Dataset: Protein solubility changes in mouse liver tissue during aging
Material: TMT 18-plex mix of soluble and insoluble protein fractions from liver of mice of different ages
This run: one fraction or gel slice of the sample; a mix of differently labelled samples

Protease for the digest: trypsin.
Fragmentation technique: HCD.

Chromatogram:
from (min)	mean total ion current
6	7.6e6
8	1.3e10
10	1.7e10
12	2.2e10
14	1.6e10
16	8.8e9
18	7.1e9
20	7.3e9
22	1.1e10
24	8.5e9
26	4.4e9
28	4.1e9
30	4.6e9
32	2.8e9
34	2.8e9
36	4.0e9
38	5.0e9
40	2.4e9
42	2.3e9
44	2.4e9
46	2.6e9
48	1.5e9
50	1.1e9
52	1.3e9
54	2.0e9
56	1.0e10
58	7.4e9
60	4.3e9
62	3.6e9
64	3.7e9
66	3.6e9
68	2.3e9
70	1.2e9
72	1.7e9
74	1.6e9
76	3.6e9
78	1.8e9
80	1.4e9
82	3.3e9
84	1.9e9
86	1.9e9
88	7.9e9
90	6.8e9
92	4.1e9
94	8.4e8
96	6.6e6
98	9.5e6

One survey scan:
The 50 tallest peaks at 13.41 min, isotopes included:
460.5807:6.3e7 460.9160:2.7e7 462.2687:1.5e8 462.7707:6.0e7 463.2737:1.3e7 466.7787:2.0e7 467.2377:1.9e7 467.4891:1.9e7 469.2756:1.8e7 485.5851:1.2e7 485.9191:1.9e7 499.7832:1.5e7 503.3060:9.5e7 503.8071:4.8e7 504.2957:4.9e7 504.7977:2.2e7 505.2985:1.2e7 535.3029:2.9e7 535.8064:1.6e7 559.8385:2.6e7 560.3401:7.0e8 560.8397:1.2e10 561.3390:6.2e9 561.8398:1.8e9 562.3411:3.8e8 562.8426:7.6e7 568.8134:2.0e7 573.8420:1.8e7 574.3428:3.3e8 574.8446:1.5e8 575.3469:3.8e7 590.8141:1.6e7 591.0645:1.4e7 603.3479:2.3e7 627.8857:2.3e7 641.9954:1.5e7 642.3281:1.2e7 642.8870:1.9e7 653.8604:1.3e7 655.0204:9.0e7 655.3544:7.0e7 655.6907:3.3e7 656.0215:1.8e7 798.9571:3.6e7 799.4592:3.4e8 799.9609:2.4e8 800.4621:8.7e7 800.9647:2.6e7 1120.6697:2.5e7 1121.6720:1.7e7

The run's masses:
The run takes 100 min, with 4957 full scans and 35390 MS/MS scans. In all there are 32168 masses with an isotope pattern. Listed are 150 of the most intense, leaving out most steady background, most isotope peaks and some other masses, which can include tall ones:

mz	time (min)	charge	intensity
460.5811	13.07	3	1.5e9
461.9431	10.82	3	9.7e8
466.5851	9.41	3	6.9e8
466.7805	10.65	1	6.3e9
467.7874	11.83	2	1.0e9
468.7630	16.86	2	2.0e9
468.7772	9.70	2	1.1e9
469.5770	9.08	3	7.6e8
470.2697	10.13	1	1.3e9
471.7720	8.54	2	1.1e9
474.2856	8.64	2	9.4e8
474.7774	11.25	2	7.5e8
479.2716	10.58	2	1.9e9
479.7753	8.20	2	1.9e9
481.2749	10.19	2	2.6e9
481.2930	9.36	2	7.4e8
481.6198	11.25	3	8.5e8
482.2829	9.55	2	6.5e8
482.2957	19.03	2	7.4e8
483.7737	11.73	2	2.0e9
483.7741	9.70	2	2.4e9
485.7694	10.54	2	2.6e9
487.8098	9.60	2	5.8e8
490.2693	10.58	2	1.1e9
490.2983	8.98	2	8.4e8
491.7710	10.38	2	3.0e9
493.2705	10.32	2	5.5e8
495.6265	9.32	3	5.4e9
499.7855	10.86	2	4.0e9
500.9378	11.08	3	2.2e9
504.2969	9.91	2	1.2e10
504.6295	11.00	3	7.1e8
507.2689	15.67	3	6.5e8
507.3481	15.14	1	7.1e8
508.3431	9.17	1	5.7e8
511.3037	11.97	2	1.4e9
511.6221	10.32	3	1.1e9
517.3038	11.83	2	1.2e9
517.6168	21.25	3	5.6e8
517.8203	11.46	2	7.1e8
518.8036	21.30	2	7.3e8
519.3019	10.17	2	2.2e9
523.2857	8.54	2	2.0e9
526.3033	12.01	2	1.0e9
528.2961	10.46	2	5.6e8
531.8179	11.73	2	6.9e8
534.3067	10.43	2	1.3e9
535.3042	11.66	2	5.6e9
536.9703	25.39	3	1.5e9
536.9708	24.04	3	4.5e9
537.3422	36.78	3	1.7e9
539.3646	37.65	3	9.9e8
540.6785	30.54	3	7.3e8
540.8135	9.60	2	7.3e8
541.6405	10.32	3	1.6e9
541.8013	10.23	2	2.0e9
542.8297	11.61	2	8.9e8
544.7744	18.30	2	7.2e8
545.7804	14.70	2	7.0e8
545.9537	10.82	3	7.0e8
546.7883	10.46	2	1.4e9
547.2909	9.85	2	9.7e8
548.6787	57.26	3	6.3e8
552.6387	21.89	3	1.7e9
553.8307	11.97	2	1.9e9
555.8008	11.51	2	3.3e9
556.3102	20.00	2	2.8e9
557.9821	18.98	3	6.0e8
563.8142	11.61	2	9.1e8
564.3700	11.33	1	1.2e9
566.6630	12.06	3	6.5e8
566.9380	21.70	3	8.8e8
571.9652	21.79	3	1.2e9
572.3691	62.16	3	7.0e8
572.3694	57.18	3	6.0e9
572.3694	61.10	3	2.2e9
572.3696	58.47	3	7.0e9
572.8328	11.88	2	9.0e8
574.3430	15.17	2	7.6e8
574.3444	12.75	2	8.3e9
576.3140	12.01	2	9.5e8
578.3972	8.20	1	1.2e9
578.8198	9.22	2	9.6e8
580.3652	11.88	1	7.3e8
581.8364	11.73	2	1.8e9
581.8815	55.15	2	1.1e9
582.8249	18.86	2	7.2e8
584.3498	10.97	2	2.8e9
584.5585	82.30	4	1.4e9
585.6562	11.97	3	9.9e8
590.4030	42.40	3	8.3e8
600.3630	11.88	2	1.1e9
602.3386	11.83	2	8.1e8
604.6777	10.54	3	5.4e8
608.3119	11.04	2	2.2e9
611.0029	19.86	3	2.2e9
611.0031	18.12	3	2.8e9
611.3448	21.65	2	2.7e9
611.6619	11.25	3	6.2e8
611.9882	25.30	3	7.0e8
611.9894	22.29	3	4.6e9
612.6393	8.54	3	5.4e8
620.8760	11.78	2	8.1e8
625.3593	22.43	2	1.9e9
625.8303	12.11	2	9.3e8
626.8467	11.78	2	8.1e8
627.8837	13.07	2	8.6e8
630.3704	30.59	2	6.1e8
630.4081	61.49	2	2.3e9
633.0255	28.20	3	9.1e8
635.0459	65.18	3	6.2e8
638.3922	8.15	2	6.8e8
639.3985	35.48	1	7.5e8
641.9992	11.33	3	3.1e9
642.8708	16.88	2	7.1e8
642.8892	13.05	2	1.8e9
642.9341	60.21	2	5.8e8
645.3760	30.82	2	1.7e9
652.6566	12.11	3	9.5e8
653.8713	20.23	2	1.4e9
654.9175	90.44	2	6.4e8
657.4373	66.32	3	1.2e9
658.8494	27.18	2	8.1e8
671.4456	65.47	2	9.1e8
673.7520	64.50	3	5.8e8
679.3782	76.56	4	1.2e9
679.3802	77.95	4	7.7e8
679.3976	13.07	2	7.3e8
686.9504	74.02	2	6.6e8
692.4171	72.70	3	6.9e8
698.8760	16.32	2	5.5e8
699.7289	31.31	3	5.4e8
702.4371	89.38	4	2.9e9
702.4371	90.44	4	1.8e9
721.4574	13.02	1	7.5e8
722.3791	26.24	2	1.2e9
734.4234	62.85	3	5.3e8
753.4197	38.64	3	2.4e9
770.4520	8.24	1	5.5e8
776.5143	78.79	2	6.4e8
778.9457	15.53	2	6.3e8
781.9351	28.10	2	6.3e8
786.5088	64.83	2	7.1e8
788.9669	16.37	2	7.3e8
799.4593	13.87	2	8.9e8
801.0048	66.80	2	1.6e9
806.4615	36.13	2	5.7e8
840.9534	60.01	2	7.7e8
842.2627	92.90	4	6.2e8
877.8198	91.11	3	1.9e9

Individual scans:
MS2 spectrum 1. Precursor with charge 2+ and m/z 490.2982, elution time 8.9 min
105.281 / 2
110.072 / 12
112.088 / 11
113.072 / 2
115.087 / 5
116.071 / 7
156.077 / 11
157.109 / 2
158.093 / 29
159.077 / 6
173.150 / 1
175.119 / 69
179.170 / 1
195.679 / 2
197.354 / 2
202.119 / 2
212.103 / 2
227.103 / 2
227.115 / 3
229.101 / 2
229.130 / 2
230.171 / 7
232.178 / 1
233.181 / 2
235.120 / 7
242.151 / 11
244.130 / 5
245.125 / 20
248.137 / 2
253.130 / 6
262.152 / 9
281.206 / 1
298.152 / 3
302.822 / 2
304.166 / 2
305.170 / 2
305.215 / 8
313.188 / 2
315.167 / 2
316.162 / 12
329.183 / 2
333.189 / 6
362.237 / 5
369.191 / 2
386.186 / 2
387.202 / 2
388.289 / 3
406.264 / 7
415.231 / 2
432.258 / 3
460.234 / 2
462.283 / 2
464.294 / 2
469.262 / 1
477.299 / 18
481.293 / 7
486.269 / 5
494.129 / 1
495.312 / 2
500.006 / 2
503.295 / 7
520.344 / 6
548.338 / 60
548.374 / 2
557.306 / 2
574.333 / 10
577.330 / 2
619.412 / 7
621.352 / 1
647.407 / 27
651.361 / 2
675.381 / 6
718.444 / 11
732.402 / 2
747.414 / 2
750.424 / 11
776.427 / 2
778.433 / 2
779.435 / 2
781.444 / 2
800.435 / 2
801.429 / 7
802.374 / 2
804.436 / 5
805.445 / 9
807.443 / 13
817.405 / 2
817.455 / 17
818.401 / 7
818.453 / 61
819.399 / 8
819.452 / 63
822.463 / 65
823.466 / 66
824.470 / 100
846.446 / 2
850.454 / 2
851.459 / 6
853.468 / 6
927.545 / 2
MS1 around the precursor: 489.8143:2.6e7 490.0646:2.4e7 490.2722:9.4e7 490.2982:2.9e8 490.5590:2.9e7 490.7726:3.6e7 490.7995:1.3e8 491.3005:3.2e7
Ions assigned:
ion	m/z
y1	175.119
y2	262.152
y3	333.189
y4	432.258
y5	503.295
y6	574.333
b1	406.264
b2	477.299
b3	548.338
b4	647.407
b5	718.444
y1-H2O	157.109
y1-NH3	158.093
y2-NH3	245.125
y3-NH3	316.162
y4-NH3	415.231
y5-NH3	486.269
y6-NH3	557.306
a3	520.344
a4	619.412
precursor-H2O^2	481.293
internal AAV	242.151
internal AAVA	313.188
internal AVAS	329.183
Imm-R-NH3	112.088
cleaved tag	305.215
First choice: [+304.2071]-TAAVASR [near certain, 99%]

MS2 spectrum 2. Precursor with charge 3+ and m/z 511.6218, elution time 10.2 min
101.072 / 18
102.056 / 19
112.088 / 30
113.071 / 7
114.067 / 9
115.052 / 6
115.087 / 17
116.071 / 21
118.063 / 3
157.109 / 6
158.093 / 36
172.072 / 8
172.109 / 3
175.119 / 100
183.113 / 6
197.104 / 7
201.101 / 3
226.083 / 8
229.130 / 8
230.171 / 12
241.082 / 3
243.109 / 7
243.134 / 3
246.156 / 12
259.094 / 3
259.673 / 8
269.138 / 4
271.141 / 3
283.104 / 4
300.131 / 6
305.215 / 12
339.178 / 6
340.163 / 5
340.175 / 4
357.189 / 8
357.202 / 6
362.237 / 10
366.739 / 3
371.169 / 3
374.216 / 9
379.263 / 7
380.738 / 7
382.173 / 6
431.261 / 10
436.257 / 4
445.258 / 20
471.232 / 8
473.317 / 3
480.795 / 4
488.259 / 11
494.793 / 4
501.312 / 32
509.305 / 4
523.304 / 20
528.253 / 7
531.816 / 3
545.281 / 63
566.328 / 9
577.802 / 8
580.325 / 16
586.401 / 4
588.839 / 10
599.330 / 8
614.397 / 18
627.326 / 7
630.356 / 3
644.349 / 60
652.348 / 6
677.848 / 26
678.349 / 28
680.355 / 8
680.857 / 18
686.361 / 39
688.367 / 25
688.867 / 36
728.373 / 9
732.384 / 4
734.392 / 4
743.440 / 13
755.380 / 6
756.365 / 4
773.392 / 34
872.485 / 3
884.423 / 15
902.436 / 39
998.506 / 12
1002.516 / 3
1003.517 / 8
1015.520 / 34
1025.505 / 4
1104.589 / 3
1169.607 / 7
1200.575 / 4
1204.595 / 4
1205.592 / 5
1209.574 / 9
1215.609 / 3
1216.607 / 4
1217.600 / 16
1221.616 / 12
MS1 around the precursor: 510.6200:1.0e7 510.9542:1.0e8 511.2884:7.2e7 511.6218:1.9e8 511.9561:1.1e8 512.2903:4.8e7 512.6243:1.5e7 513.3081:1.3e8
Ions assigned:
ion	m/z
y1	175.119
y2	246.156
y3	374.216
y4	488.259
y5	545.281
y6	644.349
y7	773.392
y8	902.436
y9	1015.520
y9^3	339.178
b1	362.237
b2^2	259.673
b4^2	380.738
b5^2	445.258
b6^2	494.793
b7^2	523.304
b8^2	580.325
y1-H2O	157.109
y1-NH3	158.093
y2-NH3	229.130
y3-NH3	357.189
y4-NH3	471.232
y5-NH3	528.253
y6-NH3	627.326
y7-H2O	755.380
y7-NH3	756.365
y8-H2O	884.423
y10-NH3^2	577.802
b2-NH3	501.312
b3-NH3	614.397
b4-NH3	743.440
b5-NH3	872.485
b5-H2O^2	436.257
internal GN	172.072
internal EE-H2O	241.082
internal NQ	243.109
internal LE	243.134
internal EE	259.094
internal VGN	271.141
internal GNQ	300.131
internal GNQA	371.169
Imm-Q	101.072
Imm-E	102.056
Imm-R-NH3	112.088
cleaved tag	305.215
First choice: [+304.2071]-GRLEEVGNQAR [near certain, 99%]

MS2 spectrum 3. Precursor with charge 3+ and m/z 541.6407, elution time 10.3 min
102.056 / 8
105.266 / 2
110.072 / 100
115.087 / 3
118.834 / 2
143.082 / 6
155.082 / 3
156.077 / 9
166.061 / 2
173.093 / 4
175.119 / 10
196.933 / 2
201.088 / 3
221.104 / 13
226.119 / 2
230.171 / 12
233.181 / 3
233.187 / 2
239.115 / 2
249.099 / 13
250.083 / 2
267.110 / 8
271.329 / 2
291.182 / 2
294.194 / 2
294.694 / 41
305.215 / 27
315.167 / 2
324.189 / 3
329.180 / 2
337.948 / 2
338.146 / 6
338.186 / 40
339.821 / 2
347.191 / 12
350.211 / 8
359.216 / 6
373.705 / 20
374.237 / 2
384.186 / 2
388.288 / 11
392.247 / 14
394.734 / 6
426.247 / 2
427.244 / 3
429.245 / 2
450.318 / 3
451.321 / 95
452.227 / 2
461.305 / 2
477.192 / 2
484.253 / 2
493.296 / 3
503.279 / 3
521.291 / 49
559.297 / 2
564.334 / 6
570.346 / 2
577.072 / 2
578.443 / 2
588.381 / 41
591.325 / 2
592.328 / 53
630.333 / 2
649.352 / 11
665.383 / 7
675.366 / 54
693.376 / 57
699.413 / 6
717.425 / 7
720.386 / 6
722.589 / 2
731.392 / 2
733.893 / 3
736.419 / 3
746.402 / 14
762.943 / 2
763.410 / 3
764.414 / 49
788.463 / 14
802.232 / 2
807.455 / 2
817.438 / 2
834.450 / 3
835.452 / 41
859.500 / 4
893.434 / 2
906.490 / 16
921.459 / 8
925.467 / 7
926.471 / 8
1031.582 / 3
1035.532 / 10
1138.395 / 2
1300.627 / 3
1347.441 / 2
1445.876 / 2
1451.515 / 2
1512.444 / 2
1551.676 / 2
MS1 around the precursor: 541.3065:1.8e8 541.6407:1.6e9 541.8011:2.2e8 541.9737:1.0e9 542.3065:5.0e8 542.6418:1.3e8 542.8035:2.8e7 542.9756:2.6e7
Ions assigned:
ion	m/z
y1	451.321
y2	588.381
y2^2	294.694
y3	717.425
y3^2	359.216
y4	788.463
y4^2	394.734
y5	859.500
y7	1031.582
b1	392.247
b2	521.291
b3	592.328
b4	693.376
b5	764.414
b6	835.452
b7	906.490
b8	1035.532
y3-H2O	699.413
y3-H2O^2	350.211
b2-H2O	503.279
b4-H2O	675.366
b5-H2O	746.402
b6-H2O	817.438
a2	493.296
a3	564.334
a4	665.383
a5	736.419
a6	807.455
internal AA-CO	115.087
internal AA	143.082
internal AT-H2O	155.082
internal AT	173.093
internal EA	201.088
internal EH-CO	239.115
internal EH-H2O	249.099
internal EH	267.110
internal ATAA	315.167
internal AEH	338.146
Imm-E	102.056
Imm-H	110.072
cleaved tag	305.215
First choice: [+304.2071]-SEATAAAEHK[+304.2071] [near certain, 99%]

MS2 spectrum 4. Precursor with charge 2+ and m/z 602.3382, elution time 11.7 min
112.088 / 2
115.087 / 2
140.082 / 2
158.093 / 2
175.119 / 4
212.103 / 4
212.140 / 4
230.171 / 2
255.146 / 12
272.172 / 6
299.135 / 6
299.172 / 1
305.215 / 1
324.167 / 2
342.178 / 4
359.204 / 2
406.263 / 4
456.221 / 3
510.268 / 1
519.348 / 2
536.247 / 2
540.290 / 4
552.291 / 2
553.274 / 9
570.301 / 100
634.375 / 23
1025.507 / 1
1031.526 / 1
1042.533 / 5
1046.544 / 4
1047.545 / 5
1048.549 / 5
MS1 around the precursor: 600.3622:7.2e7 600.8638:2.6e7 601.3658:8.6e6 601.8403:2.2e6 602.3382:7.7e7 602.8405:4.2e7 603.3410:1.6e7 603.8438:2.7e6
Ions assigned:
ion	m/z
y1	175.119
y2	272.172
y3	359.204
y5	570.301
b1	406.263
b2	519.348
b3	634.375
y1-NH3	158.093
y2-NH3	255.146
y3-NH3	342.178
y4-NH3	456.221
y5-H2O	552.291
y5-NH3	553.274
internal PN	212.103
internal PNS	299.135
Imm-R-NH3	112.088
cleaved tag	305.215
First choice: [+304.2071]-TLDPNSPR [near certain, 99%]

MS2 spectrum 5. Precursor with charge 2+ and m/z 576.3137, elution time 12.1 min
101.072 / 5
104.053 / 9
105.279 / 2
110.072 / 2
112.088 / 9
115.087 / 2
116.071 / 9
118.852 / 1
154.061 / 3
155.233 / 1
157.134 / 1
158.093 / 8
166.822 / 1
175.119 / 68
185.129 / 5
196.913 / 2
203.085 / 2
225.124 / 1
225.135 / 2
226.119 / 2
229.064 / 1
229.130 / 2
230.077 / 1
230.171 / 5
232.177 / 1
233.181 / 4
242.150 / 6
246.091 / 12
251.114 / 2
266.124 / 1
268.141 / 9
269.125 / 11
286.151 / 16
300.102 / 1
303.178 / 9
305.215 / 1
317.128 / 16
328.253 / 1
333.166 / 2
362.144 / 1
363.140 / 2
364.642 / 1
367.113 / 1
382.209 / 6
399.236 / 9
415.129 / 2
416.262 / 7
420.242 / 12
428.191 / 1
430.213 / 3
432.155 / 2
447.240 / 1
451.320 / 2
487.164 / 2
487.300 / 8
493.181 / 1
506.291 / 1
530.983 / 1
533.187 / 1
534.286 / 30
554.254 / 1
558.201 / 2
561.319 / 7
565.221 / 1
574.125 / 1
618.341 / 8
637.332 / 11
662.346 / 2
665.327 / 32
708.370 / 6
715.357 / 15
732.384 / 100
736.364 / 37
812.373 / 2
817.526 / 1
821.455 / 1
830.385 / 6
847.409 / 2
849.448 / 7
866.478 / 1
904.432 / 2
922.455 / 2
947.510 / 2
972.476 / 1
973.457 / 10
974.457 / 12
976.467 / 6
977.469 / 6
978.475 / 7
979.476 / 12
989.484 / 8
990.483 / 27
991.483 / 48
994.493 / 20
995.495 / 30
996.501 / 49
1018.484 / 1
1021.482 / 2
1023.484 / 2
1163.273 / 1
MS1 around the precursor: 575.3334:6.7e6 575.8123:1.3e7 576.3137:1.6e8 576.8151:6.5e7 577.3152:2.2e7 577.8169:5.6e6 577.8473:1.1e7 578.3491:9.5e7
Ions assigned:
ion	m/z
y1	175.119
y2	303.178
y3	416.262
y4	487.300
y5	618.341
y6	732.384
b1	420.242
b2	534.286
b3	665.327
b4	736.364
b5	849.448
y1-NH3	158.093
y2-NH3	286.151
y3-NH3	399.236
y6-NH3	715.357
a2	506.291
a3	637.332
a4	708.370
a5	821.455
internal AL-CO	157.134
internal AL	185.129
internal MA	203.085
internal LQ	242.150
internal NM	246.091
internal NMA	317.128
internal NMAL	430.213
Imm-Q	101.072
Imm-M	104.053
Imm-R-NH3	112.088
cleaved tag	305.215
First choice: [+304.2071]-DNMALQR [near certain, 99%]

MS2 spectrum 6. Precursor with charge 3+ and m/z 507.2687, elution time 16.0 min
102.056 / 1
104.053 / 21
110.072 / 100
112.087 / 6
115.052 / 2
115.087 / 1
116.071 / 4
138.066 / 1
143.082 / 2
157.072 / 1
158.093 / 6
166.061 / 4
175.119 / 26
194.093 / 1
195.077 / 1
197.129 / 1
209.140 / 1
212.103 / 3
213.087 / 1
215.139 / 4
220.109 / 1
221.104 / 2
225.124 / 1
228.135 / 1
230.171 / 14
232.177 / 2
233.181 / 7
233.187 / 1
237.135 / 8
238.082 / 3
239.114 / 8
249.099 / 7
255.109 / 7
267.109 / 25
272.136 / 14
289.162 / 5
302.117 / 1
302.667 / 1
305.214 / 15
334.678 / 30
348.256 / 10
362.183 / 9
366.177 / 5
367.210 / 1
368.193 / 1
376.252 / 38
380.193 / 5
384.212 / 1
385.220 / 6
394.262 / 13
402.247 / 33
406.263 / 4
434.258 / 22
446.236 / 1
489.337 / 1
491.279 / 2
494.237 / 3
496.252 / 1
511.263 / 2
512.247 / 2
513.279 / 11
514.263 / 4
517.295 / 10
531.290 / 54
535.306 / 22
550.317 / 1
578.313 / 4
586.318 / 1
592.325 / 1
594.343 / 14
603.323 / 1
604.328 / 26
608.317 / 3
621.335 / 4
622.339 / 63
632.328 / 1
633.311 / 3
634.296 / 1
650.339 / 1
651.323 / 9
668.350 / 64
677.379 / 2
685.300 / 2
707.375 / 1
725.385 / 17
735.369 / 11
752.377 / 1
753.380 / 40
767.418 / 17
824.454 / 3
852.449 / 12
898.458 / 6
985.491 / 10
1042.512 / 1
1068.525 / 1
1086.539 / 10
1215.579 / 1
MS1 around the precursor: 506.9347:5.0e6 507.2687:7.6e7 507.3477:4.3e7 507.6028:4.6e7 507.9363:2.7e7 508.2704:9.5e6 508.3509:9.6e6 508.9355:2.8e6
Ions assigned:
ion	m/z
y1	175.119
y2	289.162
y3	402.247
y4	531.290
y5	668.350
y5^2	334.678
y6	767.418
y6^2	384.212
y7	898.458
y8	985.491
y9	1086.539
b1	434.258
b2	535.306
b3	622.339
b4	753.380
b5	852.449
y1-NH3	158.093
y2-NH3	272.136
y3-NH3	385.220
y4-H2O	513.279
y4-NH3	514.263
y5-H2O	650.339
y5-NH3	651.323
y9-H2O	1068.525
b2-H2O	517.295
b3-H2O	604.328
b4-H2O	735.369
a1	406.263
a3	594.343
a4	725.385
a5	824.454
internal VH-CO	209.140
internal LN	228.135
internal VH	237.135
internal HE-CO	239.114
internal HE-H2O	249.099
internal HE	267.109
internal HEL-H2O	362.183
internal VHE	366.177
internal HEL	380.193
internal HELN	494.237
Imm-E	102.056
Imm-M	104.053
Imm-H	110.072
Imm-R-NH3	112.087
cleaved tag	305.214
First choice: [+304.2071]-ETSMVHELNR [near certain, 99%]

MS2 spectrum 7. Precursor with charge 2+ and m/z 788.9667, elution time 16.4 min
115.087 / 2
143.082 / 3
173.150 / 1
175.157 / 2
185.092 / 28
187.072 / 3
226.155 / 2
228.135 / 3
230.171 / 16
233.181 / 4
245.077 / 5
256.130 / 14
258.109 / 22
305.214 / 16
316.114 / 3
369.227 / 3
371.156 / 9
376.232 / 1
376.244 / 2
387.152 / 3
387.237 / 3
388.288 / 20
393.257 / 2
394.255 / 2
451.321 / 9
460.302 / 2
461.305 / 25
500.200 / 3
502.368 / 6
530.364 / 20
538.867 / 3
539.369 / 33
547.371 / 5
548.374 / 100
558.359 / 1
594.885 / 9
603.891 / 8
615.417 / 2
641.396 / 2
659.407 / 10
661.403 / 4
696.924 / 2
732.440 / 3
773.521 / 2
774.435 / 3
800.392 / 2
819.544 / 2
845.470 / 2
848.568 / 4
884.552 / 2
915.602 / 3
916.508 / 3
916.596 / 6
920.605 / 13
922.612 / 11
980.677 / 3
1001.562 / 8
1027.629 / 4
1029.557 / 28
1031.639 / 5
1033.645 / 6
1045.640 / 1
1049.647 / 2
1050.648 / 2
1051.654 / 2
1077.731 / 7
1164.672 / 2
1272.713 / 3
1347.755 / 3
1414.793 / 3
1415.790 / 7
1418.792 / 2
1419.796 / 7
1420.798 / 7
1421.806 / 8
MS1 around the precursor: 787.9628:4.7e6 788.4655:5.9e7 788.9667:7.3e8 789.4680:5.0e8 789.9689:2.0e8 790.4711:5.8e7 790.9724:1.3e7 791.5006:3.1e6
Ions assigned:
ion	m/z
y1	451.321
y2	548.374
y3	980.677
y4	1077.731
y4^2	539.369
y5^2	603.891
y6^2	661.403
y7^2	696.924
y8^2	732.440
b2	185.092
b3	256.130
b4	371.156
b5	500.200
b7	1029.557
y2-H2O	530.364
y5-H2O^2	594.885
a3	228.135
a7	1001.562
internal AA-CO	115.087
internal AA	143.082
internal AD	187.072
internal DE	245.077
internal AAD	258.109
internal ADE	316.114
internal AADE	387.152
internal EPK[+304.2071]-H2O	641.396
internal EPK[+304.2071]	659.407
internal DEPK[+304.2071]	774.435
cleaved tag	305.214
First choice: [+42.0106]-AAADEPK[+304.2071]PK[+304.2071] [near certain, 99%]

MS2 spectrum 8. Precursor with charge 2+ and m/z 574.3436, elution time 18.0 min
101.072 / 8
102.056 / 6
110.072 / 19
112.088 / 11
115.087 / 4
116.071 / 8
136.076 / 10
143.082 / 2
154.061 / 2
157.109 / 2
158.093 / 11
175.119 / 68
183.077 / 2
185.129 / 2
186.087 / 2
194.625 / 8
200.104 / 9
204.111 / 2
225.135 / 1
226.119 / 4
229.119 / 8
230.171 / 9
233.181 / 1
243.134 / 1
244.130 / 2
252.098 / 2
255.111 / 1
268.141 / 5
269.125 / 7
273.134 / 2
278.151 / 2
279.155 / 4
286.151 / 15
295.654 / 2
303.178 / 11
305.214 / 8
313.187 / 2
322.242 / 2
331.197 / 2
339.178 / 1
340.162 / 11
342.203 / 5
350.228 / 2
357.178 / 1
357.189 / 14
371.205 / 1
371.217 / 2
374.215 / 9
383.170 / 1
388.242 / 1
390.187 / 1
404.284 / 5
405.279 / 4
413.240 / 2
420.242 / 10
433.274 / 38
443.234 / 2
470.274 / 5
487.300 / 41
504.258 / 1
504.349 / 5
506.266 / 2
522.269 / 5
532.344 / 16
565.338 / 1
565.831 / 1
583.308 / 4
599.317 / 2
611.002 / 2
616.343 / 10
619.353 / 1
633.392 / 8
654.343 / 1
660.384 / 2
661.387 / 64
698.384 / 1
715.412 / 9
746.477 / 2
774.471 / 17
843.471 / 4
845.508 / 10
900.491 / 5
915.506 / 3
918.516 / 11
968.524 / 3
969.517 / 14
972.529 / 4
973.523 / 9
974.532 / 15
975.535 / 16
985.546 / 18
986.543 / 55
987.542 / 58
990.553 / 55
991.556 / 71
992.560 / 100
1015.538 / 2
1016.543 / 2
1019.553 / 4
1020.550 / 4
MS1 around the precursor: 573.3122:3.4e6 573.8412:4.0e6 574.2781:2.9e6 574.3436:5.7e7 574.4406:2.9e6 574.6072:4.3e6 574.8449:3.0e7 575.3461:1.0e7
Ions assigned:
ion	m/z
y1	175.119
y2	303.178
y3	374.215
y4	487.300
y5	616.343
y6	715.412
b1	433.274
b2	532.344
b3	661.387
b4	774.471
b5	845.508
y1-H2O	157.109
y1-NH3	158.093
y2-NH3	286.151
y3-NH3	357.189
y4-NH3	470.274
y5-NH3	599.317
y6-NH3	698.384
a1	405.279
a2	504.349
a3	633.392
a4	746.477
precursor-H2O^2	565.338
precursor-NH3^2	565.831
internal IAQ	313.187
internal VEI	342.203
internal VEIA	413.240
Imm-Q	101.072
Imm-E	102.056
Imm-R-NH3	112.088
cleaved tag	305.214
First choice: [+304.2071]-QVEIAQR [near certain, 99%]

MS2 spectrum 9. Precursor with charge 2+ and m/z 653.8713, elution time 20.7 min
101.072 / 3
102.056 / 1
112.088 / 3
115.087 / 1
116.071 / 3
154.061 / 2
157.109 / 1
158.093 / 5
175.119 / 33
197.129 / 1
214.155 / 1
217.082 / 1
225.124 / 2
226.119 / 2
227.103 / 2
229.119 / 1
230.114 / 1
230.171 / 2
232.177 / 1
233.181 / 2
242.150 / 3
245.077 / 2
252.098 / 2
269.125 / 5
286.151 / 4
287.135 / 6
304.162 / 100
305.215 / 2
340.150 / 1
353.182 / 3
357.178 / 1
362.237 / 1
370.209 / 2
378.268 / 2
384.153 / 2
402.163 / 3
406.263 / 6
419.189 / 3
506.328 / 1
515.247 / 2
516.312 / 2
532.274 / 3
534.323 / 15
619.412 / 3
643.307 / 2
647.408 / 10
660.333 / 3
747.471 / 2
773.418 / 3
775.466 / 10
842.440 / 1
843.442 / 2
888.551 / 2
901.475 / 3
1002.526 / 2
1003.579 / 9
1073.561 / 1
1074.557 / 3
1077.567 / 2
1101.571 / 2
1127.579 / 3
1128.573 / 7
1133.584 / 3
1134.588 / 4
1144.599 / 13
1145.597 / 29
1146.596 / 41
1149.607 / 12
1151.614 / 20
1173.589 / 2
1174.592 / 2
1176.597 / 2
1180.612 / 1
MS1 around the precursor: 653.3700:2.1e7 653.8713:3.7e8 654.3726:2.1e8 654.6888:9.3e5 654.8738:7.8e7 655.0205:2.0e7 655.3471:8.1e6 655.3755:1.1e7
Ions assigned:
ion	m/z
y1	175.119
y2	304.162
y3	419.189
y4	532.274
y5	660.333
y6	773.418
y7	901.475
b1	406.263
b2	534.323
b3	647.408
b4	775.466
b5	888.551
b6	1003.579
y1-H2O	157.109
y1-NH3	158.093
y2-H2O	286.151
y2-NH3	287.135
y3-NH3	402.163
y4-NH3	515.247
y5-NH3	643.307
b2-H2O	516.312
a1	378.268
a2	506.328
a3	619.412
a4	747.471
internal QL-CO	214.155
internal DE-CO	217.082
internal LD	229.119
internal QL	242.150
internal DE	245.077
internal QLD	357.178
internal QLQ	370.209
Imm-Q	101.072
Imm-E	102.056
Imm-R-NH3	112.088
cleaved tag	305.215
First choice: [+304.2071]-TQLQLDER [near certain, 99%]

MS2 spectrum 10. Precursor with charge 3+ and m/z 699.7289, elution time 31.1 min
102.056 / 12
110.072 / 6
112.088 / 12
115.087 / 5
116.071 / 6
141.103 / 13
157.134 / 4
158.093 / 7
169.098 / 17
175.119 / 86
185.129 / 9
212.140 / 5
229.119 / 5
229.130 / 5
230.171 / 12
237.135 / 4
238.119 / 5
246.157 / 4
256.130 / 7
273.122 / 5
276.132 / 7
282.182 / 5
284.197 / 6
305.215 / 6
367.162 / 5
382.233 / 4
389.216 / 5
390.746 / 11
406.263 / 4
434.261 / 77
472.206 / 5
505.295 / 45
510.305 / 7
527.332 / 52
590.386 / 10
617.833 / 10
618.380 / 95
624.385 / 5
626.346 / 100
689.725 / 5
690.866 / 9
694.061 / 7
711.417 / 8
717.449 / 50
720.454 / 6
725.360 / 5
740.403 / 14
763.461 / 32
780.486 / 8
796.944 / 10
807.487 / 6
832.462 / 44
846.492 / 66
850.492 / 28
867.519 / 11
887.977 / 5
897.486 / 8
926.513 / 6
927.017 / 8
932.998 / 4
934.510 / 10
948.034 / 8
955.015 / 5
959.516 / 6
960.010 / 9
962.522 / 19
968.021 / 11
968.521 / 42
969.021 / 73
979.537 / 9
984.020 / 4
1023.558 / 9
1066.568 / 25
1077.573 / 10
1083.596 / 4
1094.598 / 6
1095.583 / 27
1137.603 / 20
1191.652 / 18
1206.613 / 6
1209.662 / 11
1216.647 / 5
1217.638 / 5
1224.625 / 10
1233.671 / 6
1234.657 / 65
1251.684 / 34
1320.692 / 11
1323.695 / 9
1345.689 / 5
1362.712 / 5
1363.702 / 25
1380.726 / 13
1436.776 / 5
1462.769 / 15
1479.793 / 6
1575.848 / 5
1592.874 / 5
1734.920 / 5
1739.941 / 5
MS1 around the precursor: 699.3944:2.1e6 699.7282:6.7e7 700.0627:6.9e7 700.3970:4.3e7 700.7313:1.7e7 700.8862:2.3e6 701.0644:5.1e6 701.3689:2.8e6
Ions assigned:
ion	m/z
y1	175.119
y2	246.157
y5	527.332
y7	780.486
y7^2	390.746
y8	867.519
y10	1083.596
y12	1251.684
y12^2	626.346
y13	1380.726
y13^2	690.866
y14	1479.793
y14^2	740.403
y15	1592.874
y15^2	796.944
y16^2	832.462
b1	434.261
b2	505.295
b3	618.380
b4	717.449
b5	846.492
b15^2	926.513
y1-NH3	158.093
y2-NH3	229.130
y5-NH3	510.305
y7-NH3	763.461
y7-NH3^2	382.233
y8-NH3	850.492
y9-NH3	979.537
y10-NH3	1066.568
y11-NH3	1137.603
y12-H2O	1233.671
y12-NH3	1234.657
y12-NH3^2	617.833
y13-H2O	1362.712
y13-NH3	1363.702
y14-NH3	1462.769
y15-NH3	1575.848
a1	406.263
a3	590.386
internal PA-CO	141.103
internal AL-CO	157.134
internal PA	169.098
internal AL	185.129
internal VE	229.119
internal PAS-H2O	238.119
internal PAS	256.130
internal PAL	282.182
internal ALV	284.197
internal PASES	472.206
Imm-E	102.056
Imm-R-NH3	112.088
cleaved tag	305.215
b15^2+i	927.017
First choice: [+304.2071]-EALVEPASESPRPALAR [near certain, 99%]

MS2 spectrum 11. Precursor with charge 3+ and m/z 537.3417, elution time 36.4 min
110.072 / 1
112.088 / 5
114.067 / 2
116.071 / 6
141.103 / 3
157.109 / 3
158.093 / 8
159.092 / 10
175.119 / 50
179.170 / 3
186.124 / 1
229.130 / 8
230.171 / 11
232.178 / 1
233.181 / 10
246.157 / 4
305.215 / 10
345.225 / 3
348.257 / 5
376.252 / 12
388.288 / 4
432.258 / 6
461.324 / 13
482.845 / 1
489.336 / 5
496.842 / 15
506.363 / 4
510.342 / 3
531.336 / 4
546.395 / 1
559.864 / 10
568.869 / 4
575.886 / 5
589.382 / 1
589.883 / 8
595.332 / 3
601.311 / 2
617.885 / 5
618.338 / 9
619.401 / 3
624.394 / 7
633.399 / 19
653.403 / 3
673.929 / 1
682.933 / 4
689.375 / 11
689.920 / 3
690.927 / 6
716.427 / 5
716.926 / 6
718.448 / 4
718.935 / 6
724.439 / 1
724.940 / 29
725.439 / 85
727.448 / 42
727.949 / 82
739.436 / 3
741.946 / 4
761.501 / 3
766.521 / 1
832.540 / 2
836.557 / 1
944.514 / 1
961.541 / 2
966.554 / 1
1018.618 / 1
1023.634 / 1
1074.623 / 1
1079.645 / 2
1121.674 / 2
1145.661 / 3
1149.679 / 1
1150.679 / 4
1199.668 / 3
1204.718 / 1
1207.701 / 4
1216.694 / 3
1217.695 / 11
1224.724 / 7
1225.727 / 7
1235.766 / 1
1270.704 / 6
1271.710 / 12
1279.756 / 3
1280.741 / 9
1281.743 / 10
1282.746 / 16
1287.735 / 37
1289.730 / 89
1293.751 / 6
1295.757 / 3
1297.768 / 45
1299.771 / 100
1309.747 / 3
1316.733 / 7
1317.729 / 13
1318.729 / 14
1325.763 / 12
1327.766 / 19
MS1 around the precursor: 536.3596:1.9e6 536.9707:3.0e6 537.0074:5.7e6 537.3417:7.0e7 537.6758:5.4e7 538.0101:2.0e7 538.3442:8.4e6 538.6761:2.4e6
Ions assigned:
ion	m/z
y1	175.119
y2	246.157
y3	345.225
y4	432.258
y5	618.338
y6	689.375
y7	1121.674
y8^2	617.885
b1	376.252
b2	489.336
b3^2	461.324
b4^2	496.842
b5^2	589.883
b6^2	633.399
b7^2	682.933
b8^2	718.448
y1-H2O	157.109
y1-NH3	158.093
y2-NH3	229.130
y5-NH3	601.311
b6-H2O^2	624.394
b7-H2O^2	673.929
a1	348.257
precursor-H2O^3	531.336
Imm-R-NH3	112.088
Imm-W	159.092
cleaved tag	305.215
First choice: [+304.2071]-ALK[+304.2071]AWSVAR [near certain, 99%]

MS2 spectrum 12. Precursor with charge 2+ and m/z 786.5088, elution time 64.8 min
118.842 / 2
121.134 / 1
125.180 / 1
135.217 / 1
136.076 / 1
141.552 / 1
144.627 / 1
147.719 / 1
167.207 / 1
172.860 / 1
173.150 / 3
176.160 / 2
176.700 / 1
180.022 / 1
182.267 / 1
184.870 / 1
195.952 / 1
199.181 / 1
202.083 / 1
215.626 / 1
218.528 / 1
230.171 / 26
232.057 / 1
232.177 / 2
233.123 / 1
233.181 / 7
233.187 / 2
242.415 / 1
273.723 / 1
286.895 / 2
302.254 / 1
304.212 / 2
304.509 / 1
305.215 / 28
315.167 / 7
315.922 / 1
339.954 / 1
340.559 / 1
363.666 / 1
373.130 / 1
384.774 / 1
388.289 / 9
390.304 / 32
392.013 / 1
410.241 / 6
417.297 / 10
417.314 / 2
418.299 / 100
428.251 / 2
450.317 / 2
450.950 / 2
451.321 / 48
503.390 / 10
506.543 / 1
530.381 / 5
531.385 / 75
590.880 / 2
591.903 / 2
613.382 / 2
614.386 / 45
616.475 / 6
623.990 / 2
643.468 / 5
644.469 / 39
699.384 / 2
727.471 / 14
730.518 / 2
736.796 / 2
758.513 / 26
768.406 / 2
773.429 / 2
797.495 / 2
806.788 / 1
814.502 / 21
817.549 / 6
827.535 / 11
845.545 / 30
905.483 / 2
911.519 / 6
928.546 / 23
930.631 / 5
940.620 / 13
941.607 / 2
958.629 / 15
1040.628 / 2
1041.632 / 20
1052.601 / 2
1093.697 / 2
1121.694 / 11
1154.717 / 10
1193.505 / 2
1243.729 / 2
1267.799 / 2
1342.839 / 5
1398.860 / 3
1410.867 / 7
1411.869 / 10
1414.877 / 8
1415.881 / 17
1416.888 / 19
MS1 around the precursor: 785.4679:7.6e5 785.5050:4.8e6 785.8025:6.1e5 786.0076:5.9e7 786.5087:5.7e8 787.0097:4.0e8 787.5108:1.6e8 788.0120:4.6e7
Ions assigned:
ion	m/z
y1	451.321
y2	614.386
y3	727.471
y4	814.502
y5	928.546
y6	1041.632
y7	1154.717
b1	418.299
b2	531.385
b3	644.469
b4	758.513
b5	845.545
b6	958.629
b7	1121.694
y5-NH3	911.519
b5-H2O	827.535
b6-H2O	940.620
b6-NH3	941.607
a1	390.304
a2	503.390
a3	616.475
a4	730.518
a5	817.549
a6	930.631
a7	1093.697
internal NS	202.083
internal INS	315.167
internal IINS	428.251
Imm-Y	136.076
cleaved tag	305.215
First choice: [+304.2071]-LIINSLYK[+304.2071] [near certain, 99%]

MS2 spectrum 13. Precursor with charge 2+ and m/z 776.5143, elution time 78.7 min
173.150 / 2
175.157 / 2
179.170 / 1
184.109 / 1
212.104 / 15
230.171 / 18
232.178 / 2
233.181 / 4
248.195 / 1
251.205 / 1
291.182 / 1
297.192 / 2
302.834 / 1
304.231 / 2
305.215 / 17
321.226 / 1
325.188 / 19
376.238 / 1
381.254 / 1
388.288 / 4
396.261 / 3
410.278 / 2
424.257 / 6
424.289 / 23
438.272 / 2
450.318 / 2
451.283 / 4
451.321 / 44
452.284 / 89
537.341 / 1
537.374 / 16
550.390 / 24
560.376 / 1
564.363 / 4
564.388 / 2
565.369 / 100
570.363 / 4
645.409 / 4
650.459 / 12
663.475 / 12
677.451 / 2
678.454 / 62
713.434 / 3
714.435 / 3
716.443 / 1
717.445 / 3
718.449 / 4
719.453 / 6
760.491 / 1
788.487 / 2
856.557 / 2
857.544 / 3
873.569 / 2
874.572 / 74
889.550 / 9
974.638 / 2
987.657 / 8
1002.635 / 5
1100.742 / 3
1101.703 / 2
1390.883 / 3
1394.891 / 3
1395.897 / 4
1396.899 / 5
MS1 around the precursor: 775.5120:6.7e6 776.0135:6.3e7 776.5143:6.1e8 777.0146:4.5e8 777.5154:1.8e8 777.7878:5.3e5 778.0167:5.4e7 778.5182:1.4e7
Ions assigned:
ion	m/z
y1	451.321
y2	550.390
y3	663.475
y5	874.572
y6	987.657
y7	1100.742
b1	452.284
b2	565.369
b3	678.454
b5	889.550
b6	1002.635
b7	1101.703
y4-NH3	760.491
y5-NH3	857.544
a1	424.289
a2	537.374
a3	650.459
a6	974.638
internal PN-CO	184.109
internal PN	212.104
internal IPN	325.188
internal PNIV	424.257
internal IIPN	438.272
cleaved tag	305.215
First choice: [+304.2071]-FIIPNIVK[+304.2071] [near certain, 99%]

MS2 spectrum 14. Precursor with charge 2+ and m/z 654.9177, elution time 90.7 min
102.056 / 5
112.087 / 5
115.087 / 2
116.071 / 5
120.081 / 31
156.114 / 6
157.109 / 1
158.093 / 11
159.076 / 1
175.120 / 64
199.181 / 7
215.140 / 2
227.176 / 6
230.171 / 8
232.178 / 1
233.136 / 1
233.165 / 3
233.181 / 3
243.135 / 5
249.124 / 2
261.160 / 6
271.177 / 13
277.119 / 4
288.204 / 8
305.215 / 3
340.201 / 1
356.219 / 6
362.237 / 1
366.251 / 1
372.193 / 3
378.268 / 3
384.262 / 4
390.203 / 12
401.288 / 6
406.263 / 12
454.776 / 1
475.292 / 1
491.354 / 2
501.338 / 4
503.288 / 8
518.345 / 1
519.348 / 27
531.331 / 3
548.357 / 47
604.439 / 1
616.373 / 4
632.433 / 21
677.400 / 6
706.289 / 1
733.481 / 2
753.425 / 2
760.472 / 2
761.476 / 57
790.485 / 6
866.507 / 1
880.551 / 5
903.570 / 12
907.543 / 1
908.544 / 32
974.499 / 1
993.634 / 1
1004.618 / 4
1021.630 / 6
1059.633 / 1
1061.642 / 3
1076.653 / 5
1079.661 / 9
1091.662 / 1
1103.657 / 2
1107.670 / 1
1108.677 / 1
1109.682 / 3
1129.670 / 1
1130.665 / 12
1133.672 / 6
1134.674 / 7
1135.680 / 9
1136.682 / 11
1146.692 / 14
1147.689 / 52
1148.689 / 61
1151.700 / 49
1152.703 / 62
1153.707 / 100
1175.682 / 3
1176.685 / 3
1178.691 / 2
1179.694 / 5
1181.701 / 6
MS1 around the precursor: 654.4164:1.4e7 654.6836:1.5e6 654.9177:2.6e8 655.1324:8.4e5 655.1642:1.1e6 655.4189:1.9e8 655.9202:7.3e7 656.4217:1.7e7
Ions assigned:
ion	m/z
y1	175.120
y2	288.204
y3	401.288
y4	548.357
y5	677.400
y6	790.485
y7	903.570
b1	406.263
b2	519.348
b3	632.433
b4	761.476
b5	908.544
b6	1021.630
y1-H2O	157.109
y1-NH3	158.093
y2-NH3	271.177
y3-NH3	384.262
y4-NH3	531.331
b2-H2O	501.338
a1	378.268
a2	491.354
a3	604.439
a4	733.481
a5	880.551
a6	993.634
internal LIE	356.219
internal IEF-H2O	372.193
internal IEF	390.203
internal LIEF	503.288
Imm-E	102.056
Imm-R-NH3	112.087
Imm-F	120.081
cleaved tag	305.215
First choice: [+304.2071]-TLIEFLLR [near certain, 99%]

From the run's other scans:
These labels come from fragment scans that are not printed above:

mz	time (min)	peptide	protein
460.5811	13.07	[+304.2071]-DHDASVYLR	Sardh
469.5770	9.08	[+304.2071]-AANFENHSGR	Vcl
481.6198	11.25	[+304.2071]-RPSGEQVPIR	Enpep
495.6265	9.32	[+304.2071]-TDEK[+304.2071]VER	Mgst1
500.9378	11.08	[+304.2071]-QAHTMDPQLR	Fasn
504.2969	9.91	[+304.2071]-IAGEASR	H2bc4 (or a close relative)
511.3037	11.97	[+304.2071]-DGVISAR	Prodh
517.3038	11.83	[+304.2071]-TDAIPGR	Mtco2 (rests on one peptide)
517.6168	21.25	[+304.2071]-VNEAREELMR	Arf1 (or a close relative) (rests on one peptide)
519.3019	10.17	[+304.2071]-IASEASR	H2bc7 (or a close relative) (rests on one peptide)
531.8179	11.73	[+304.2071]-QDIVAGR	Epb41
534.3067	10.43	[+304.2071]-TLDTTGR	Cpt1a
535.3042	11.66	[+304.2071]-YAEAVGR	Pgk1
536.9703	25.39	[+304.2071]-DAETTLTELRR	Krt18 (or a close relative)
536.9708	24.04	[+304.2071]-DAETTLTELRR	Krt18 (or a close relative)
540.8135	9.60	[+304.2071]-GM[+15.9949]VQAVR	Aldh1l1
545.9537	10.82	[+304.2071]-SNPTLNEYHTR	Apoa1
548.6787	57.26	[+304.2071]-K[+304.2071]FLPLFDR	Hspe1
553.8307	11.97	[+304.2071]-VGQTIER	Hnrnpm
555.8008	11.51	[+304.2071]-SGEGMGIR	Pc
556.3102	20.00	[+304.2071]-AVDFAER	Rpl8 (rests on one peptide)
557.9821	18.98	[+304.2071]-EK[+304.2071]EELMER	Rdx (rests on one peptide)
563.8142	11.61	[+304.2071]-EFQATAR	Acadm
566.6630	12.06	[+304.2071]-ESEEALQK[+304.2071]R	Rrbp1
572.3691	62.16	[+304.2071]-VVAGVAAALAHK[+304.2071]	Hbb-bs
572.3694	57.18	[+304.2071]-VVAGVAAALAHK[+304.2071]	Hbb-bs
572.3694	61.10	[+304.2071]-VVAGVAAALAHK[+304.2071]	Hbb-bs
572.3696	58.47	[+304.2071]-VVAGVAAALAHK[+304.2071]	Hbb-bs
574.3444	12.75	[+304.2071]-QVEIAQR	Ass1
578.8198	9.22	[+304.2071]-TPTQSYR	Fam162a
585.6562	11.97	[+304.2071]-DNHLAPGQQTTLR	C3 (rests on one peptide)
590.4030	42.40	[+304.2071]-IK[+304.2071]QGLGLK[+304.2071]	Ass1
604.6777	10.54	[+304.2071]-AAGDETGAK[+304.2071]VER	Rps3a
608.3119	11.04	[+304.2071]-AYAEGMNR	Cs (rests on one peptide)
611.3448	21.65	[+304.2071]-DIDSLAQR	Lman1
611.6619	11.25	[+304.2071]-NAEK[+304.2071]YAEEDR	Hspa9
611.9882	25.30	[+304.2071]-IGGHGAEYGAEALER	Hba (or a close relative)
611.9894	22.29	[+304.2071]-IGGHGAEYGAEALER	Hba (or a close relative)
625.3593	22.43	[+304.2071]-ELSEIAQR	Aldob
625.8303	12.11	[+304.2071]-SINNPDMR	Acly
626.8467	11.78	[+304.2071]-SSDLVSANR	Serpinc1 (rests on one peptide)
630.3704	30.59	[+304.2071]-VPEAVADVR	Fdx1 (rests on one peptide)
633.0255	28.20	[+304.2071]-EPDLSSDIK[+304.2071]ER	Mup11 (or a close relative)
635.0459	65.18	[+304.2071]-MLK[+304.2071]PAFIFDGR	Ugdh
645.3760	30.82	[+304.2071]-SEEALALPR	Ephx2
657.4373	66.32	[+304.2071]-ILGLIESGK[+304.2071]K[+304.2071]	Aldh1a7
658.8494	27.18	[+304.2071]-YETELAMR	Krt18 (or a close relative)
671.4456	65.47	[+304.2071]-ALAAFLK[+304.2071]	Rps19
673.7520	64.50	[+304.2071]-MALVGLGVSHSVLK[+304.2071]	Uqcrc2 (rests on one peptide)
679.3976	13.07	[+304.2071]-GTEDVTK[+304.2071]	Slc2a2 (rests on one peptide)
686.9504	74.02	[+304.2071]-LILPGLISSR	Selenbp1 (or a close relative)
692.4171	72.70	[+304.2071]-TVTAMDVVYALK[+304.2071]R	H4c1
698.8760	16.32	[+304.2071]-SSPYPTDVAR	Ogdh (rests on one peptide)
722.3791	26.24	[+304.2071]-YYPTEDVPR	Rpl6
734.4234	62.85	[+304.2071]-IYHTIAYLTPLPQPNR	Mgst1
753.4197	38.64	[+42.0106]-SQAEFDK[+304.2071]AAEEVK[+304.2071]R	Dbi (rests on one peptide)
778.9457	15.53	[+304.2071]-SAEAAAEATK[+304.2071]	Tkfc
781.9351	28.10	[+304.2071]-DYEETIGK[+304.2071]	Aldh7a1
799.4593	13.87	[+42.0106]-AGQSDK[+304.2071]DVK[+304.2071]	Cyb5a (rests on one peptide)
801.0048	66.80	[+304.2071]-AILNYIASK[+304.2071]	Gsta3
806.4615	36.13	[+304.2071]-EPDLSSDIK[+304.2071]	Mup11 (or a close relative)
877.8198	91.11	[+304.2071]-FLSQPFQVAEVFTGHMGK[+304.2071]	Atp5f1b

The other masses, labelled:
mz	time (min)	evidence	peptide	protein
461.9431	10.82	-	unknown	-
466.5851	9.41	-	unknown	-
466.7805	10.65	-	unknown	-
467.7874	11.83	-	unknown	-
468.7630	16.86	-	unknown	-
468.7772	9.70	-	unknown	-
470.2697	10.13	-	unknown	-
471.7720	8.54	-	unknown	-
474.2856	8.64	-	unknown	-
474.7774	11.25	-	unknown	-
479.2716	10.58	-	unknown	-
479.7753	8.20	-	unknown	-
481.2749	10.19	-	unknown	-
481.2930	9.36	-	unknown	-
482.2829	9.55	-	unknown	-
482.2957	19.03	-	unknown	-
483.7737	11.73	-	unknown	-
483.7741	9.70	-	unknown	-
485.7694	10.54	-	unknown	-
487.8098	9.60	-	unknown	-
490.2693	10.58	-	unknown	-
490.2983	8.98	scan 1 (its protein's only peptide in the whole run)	[+304.2071]-TAAVASR	Ms4a15 (or a close relative) (rests on one peptide)
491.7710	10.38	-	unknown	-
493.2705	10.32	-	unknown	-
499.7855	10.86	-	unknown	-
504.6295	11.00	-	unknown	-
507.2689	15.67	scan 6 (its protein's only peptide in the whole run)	[+304.2071]-ETSMVHELNR	Sec61a1 (rests on one peptide)
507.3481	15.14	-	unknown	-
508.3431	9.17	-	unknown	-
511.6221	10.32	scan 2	[+304.2071]-GRLEEVGNQAR	Apoe
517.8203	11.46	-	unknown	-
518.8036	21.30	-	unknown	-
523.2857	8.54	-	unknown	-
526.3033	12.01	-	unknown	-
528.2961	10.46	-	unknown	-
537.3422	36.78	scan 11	[+304.2071]-ALK[+304.2071]AWSVAR	ALB of Bos taurus, a contaminant
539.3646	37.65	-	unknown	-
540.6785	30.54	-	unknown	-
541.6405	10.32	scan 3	[+304.2071]-SEATAAAEHK[+304.2071]	Pck1
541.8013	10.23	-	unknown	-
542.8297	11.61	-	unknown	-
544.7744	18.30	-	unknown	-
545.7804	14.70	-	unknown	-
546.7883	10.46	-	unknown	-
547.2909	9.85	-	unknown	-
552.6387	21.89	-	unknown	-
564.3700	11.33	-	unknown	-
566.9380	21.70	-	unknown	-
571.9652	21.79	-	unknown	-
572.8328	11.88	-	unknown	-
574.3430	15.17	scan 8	[+304.2071]-QVEIAQR	Ass1
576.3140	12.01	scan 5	[+304.2071]-DNMALQR	Hspa9
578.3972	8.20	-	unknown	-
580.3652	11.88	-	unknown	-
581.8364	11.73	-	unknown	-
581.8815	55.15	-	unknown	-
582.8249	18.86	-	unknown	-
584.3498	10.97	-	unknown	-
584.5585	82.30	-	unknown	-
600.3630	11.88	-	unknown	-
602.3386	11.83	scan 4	[+304.2071]-TLDPNSPR	Cyp2a5 (or a close relative)
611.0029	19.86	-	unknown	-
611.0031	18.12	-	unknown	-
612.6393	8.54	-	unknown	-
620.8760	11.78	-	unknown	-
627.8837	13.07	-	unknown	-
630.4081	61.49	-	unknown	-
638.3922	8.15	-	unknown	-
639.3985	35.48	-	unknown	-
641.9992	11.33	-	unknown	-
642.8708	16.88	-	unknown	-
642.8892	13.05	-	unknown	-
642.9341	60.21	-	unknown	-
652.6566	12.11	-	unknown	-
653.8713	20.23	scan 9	[+304.2071]-TQLQLDER	Slc25a1
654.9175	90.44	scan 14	[+304.2071]-TLIEFLLR	Lap3
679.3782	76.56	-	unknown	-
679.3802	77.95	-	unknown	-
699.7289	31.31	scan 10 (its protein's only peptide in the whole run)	[+304.2071]-EALVEPASESPRPALAR	Nherf1 (rests on one peptide)
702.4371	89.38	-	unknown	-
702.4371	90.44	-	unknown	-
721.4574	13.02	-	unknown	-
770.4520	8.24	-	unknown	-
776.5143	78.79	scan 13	[+304.2071]-FIIPNIVK[+304.2071]	Ldha
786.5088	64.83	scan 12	[+304.2071]-LIINSLYK[+304.2071]	Hsp90b1
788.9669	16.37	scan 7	[+42.0106]-AAADEPK[+304.2071]PK[+304.2071]	Adk
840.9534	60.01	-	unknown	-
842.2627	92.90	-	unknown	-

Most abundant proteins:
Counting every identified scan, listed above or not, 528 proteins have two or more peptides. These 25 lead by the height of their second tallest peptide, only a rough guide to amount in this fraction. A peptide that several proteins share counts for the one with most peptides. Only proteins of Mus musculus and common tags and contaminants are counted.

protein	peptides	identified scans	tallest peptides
Histone H2B type 1-C/E/G (H2bc4, Q6ZWY9) (or a close relative)	3	281	1.2e10 1.2e10 0
Argininosuccinate synthase (Ass1, P16460)	3	128	8.3e9 8.3e8 7.5e7
Keratin, type I cytoskeletal 18 (Krt18, P05784)	8	204	4.5e9 8.1e8 2.1e8
Stress-70 protein, mitochondrial (Hspa9, P38647)	6	19	9.5e8 6.2e8 7.7e7
Major urinary protein 11 (Mup11, P04938) (or a close relative)	3	50	9.1e8 5.7e8 1.2e7
Microsomal glutathione S-transferase 1 (Mgst1, Q91VS7)	3	68	5.4e9 5.3e8 5.4e6
ATP synthase F(1) complex catalytic subunit beta, mitochondrial (Atp5f1b, P56480)	5	91	1.9e9 4.0e8 6.6e6
Keratin, type II cytoskeletal 8 (Krt8, P11679)	7	78	4.0e8 3.4e8 2.2e8
Clathrin heavy chain 1 (Cltc, Q68FD5)	6	42	1.3e9 3.3e8 2.5e8
Myosin-9 (Myh9, Q8VDD5)	9	38	4.8e8 3.3e8 1.1e8
Serine hydroxymethyltransferase, cytosolic (Shmt1, P50431)	3	25	4.3e8 3.2e8 5.2e6
Dolichyl-diphosphooligosaccharide--protein glycosyltransferase subunit 1 (Rpn1, Q91YQ5)	3	33	4.5e8 2.9e8 2.3e6
Catenin delta-1 (Ctnnd1, P30999)	6	61	5.0e8 2.8e8 2.0e8
Glutamyl aminopeptidase (Enpep, P16406)	3	19	8.5e8 2.5e8 4.1e7
Heterogeneous nuclear ribonucleoprotein M (Hnrnpm, Q9D0E1)	4	14	1.9e9 2.3e8 8.8e7
Protein ERGIC-53 (Lman1, Q9D0F3)	3	9	2.7e9 2.3e8 5.0e7
Beta-globin (Hbb-bs, A8DUK4)	5	293	7.0e9 2.1e8 5.7e7
Pyruvate carboxylase, mitochondrial (Pc, Q05920)	6	61	3.3e9 2.1e8 1.2e8
Apolipoprotein A-I (Apoa1, Q00623)	3	6	7.0e8 2.1e8 8.0e7
Methanethiol oxidase (Selenbp1, P17563)	3	124	6.6e8 2.0e8 2.0e7
Sarcosine dehydrogenase, mitochondrial (Sardh, Q99LB7)	6	62	1.5e9 2.0e8 1.1e7
Spectrin alpha chain, non-erythrocytic 1 (Sptan1, P16546)	10	39	2.7e8 2.0e8 1.4e8
Small ribosomal subunit protein eS1 (Rps3a, P97351)	3	10	5.4e8 2.0e8 1.7e8
Medium-chain specific acyl-CoA dehydrogenase, mitochondrial (Acadm, P45952)	3	46	9.1e8 1.9e8 8.6e6
Estradiol 17-beta-dehydrogenase 2 (Hsd17b2, P51658)	4	35	2.0e8 1.9e8 5.1e6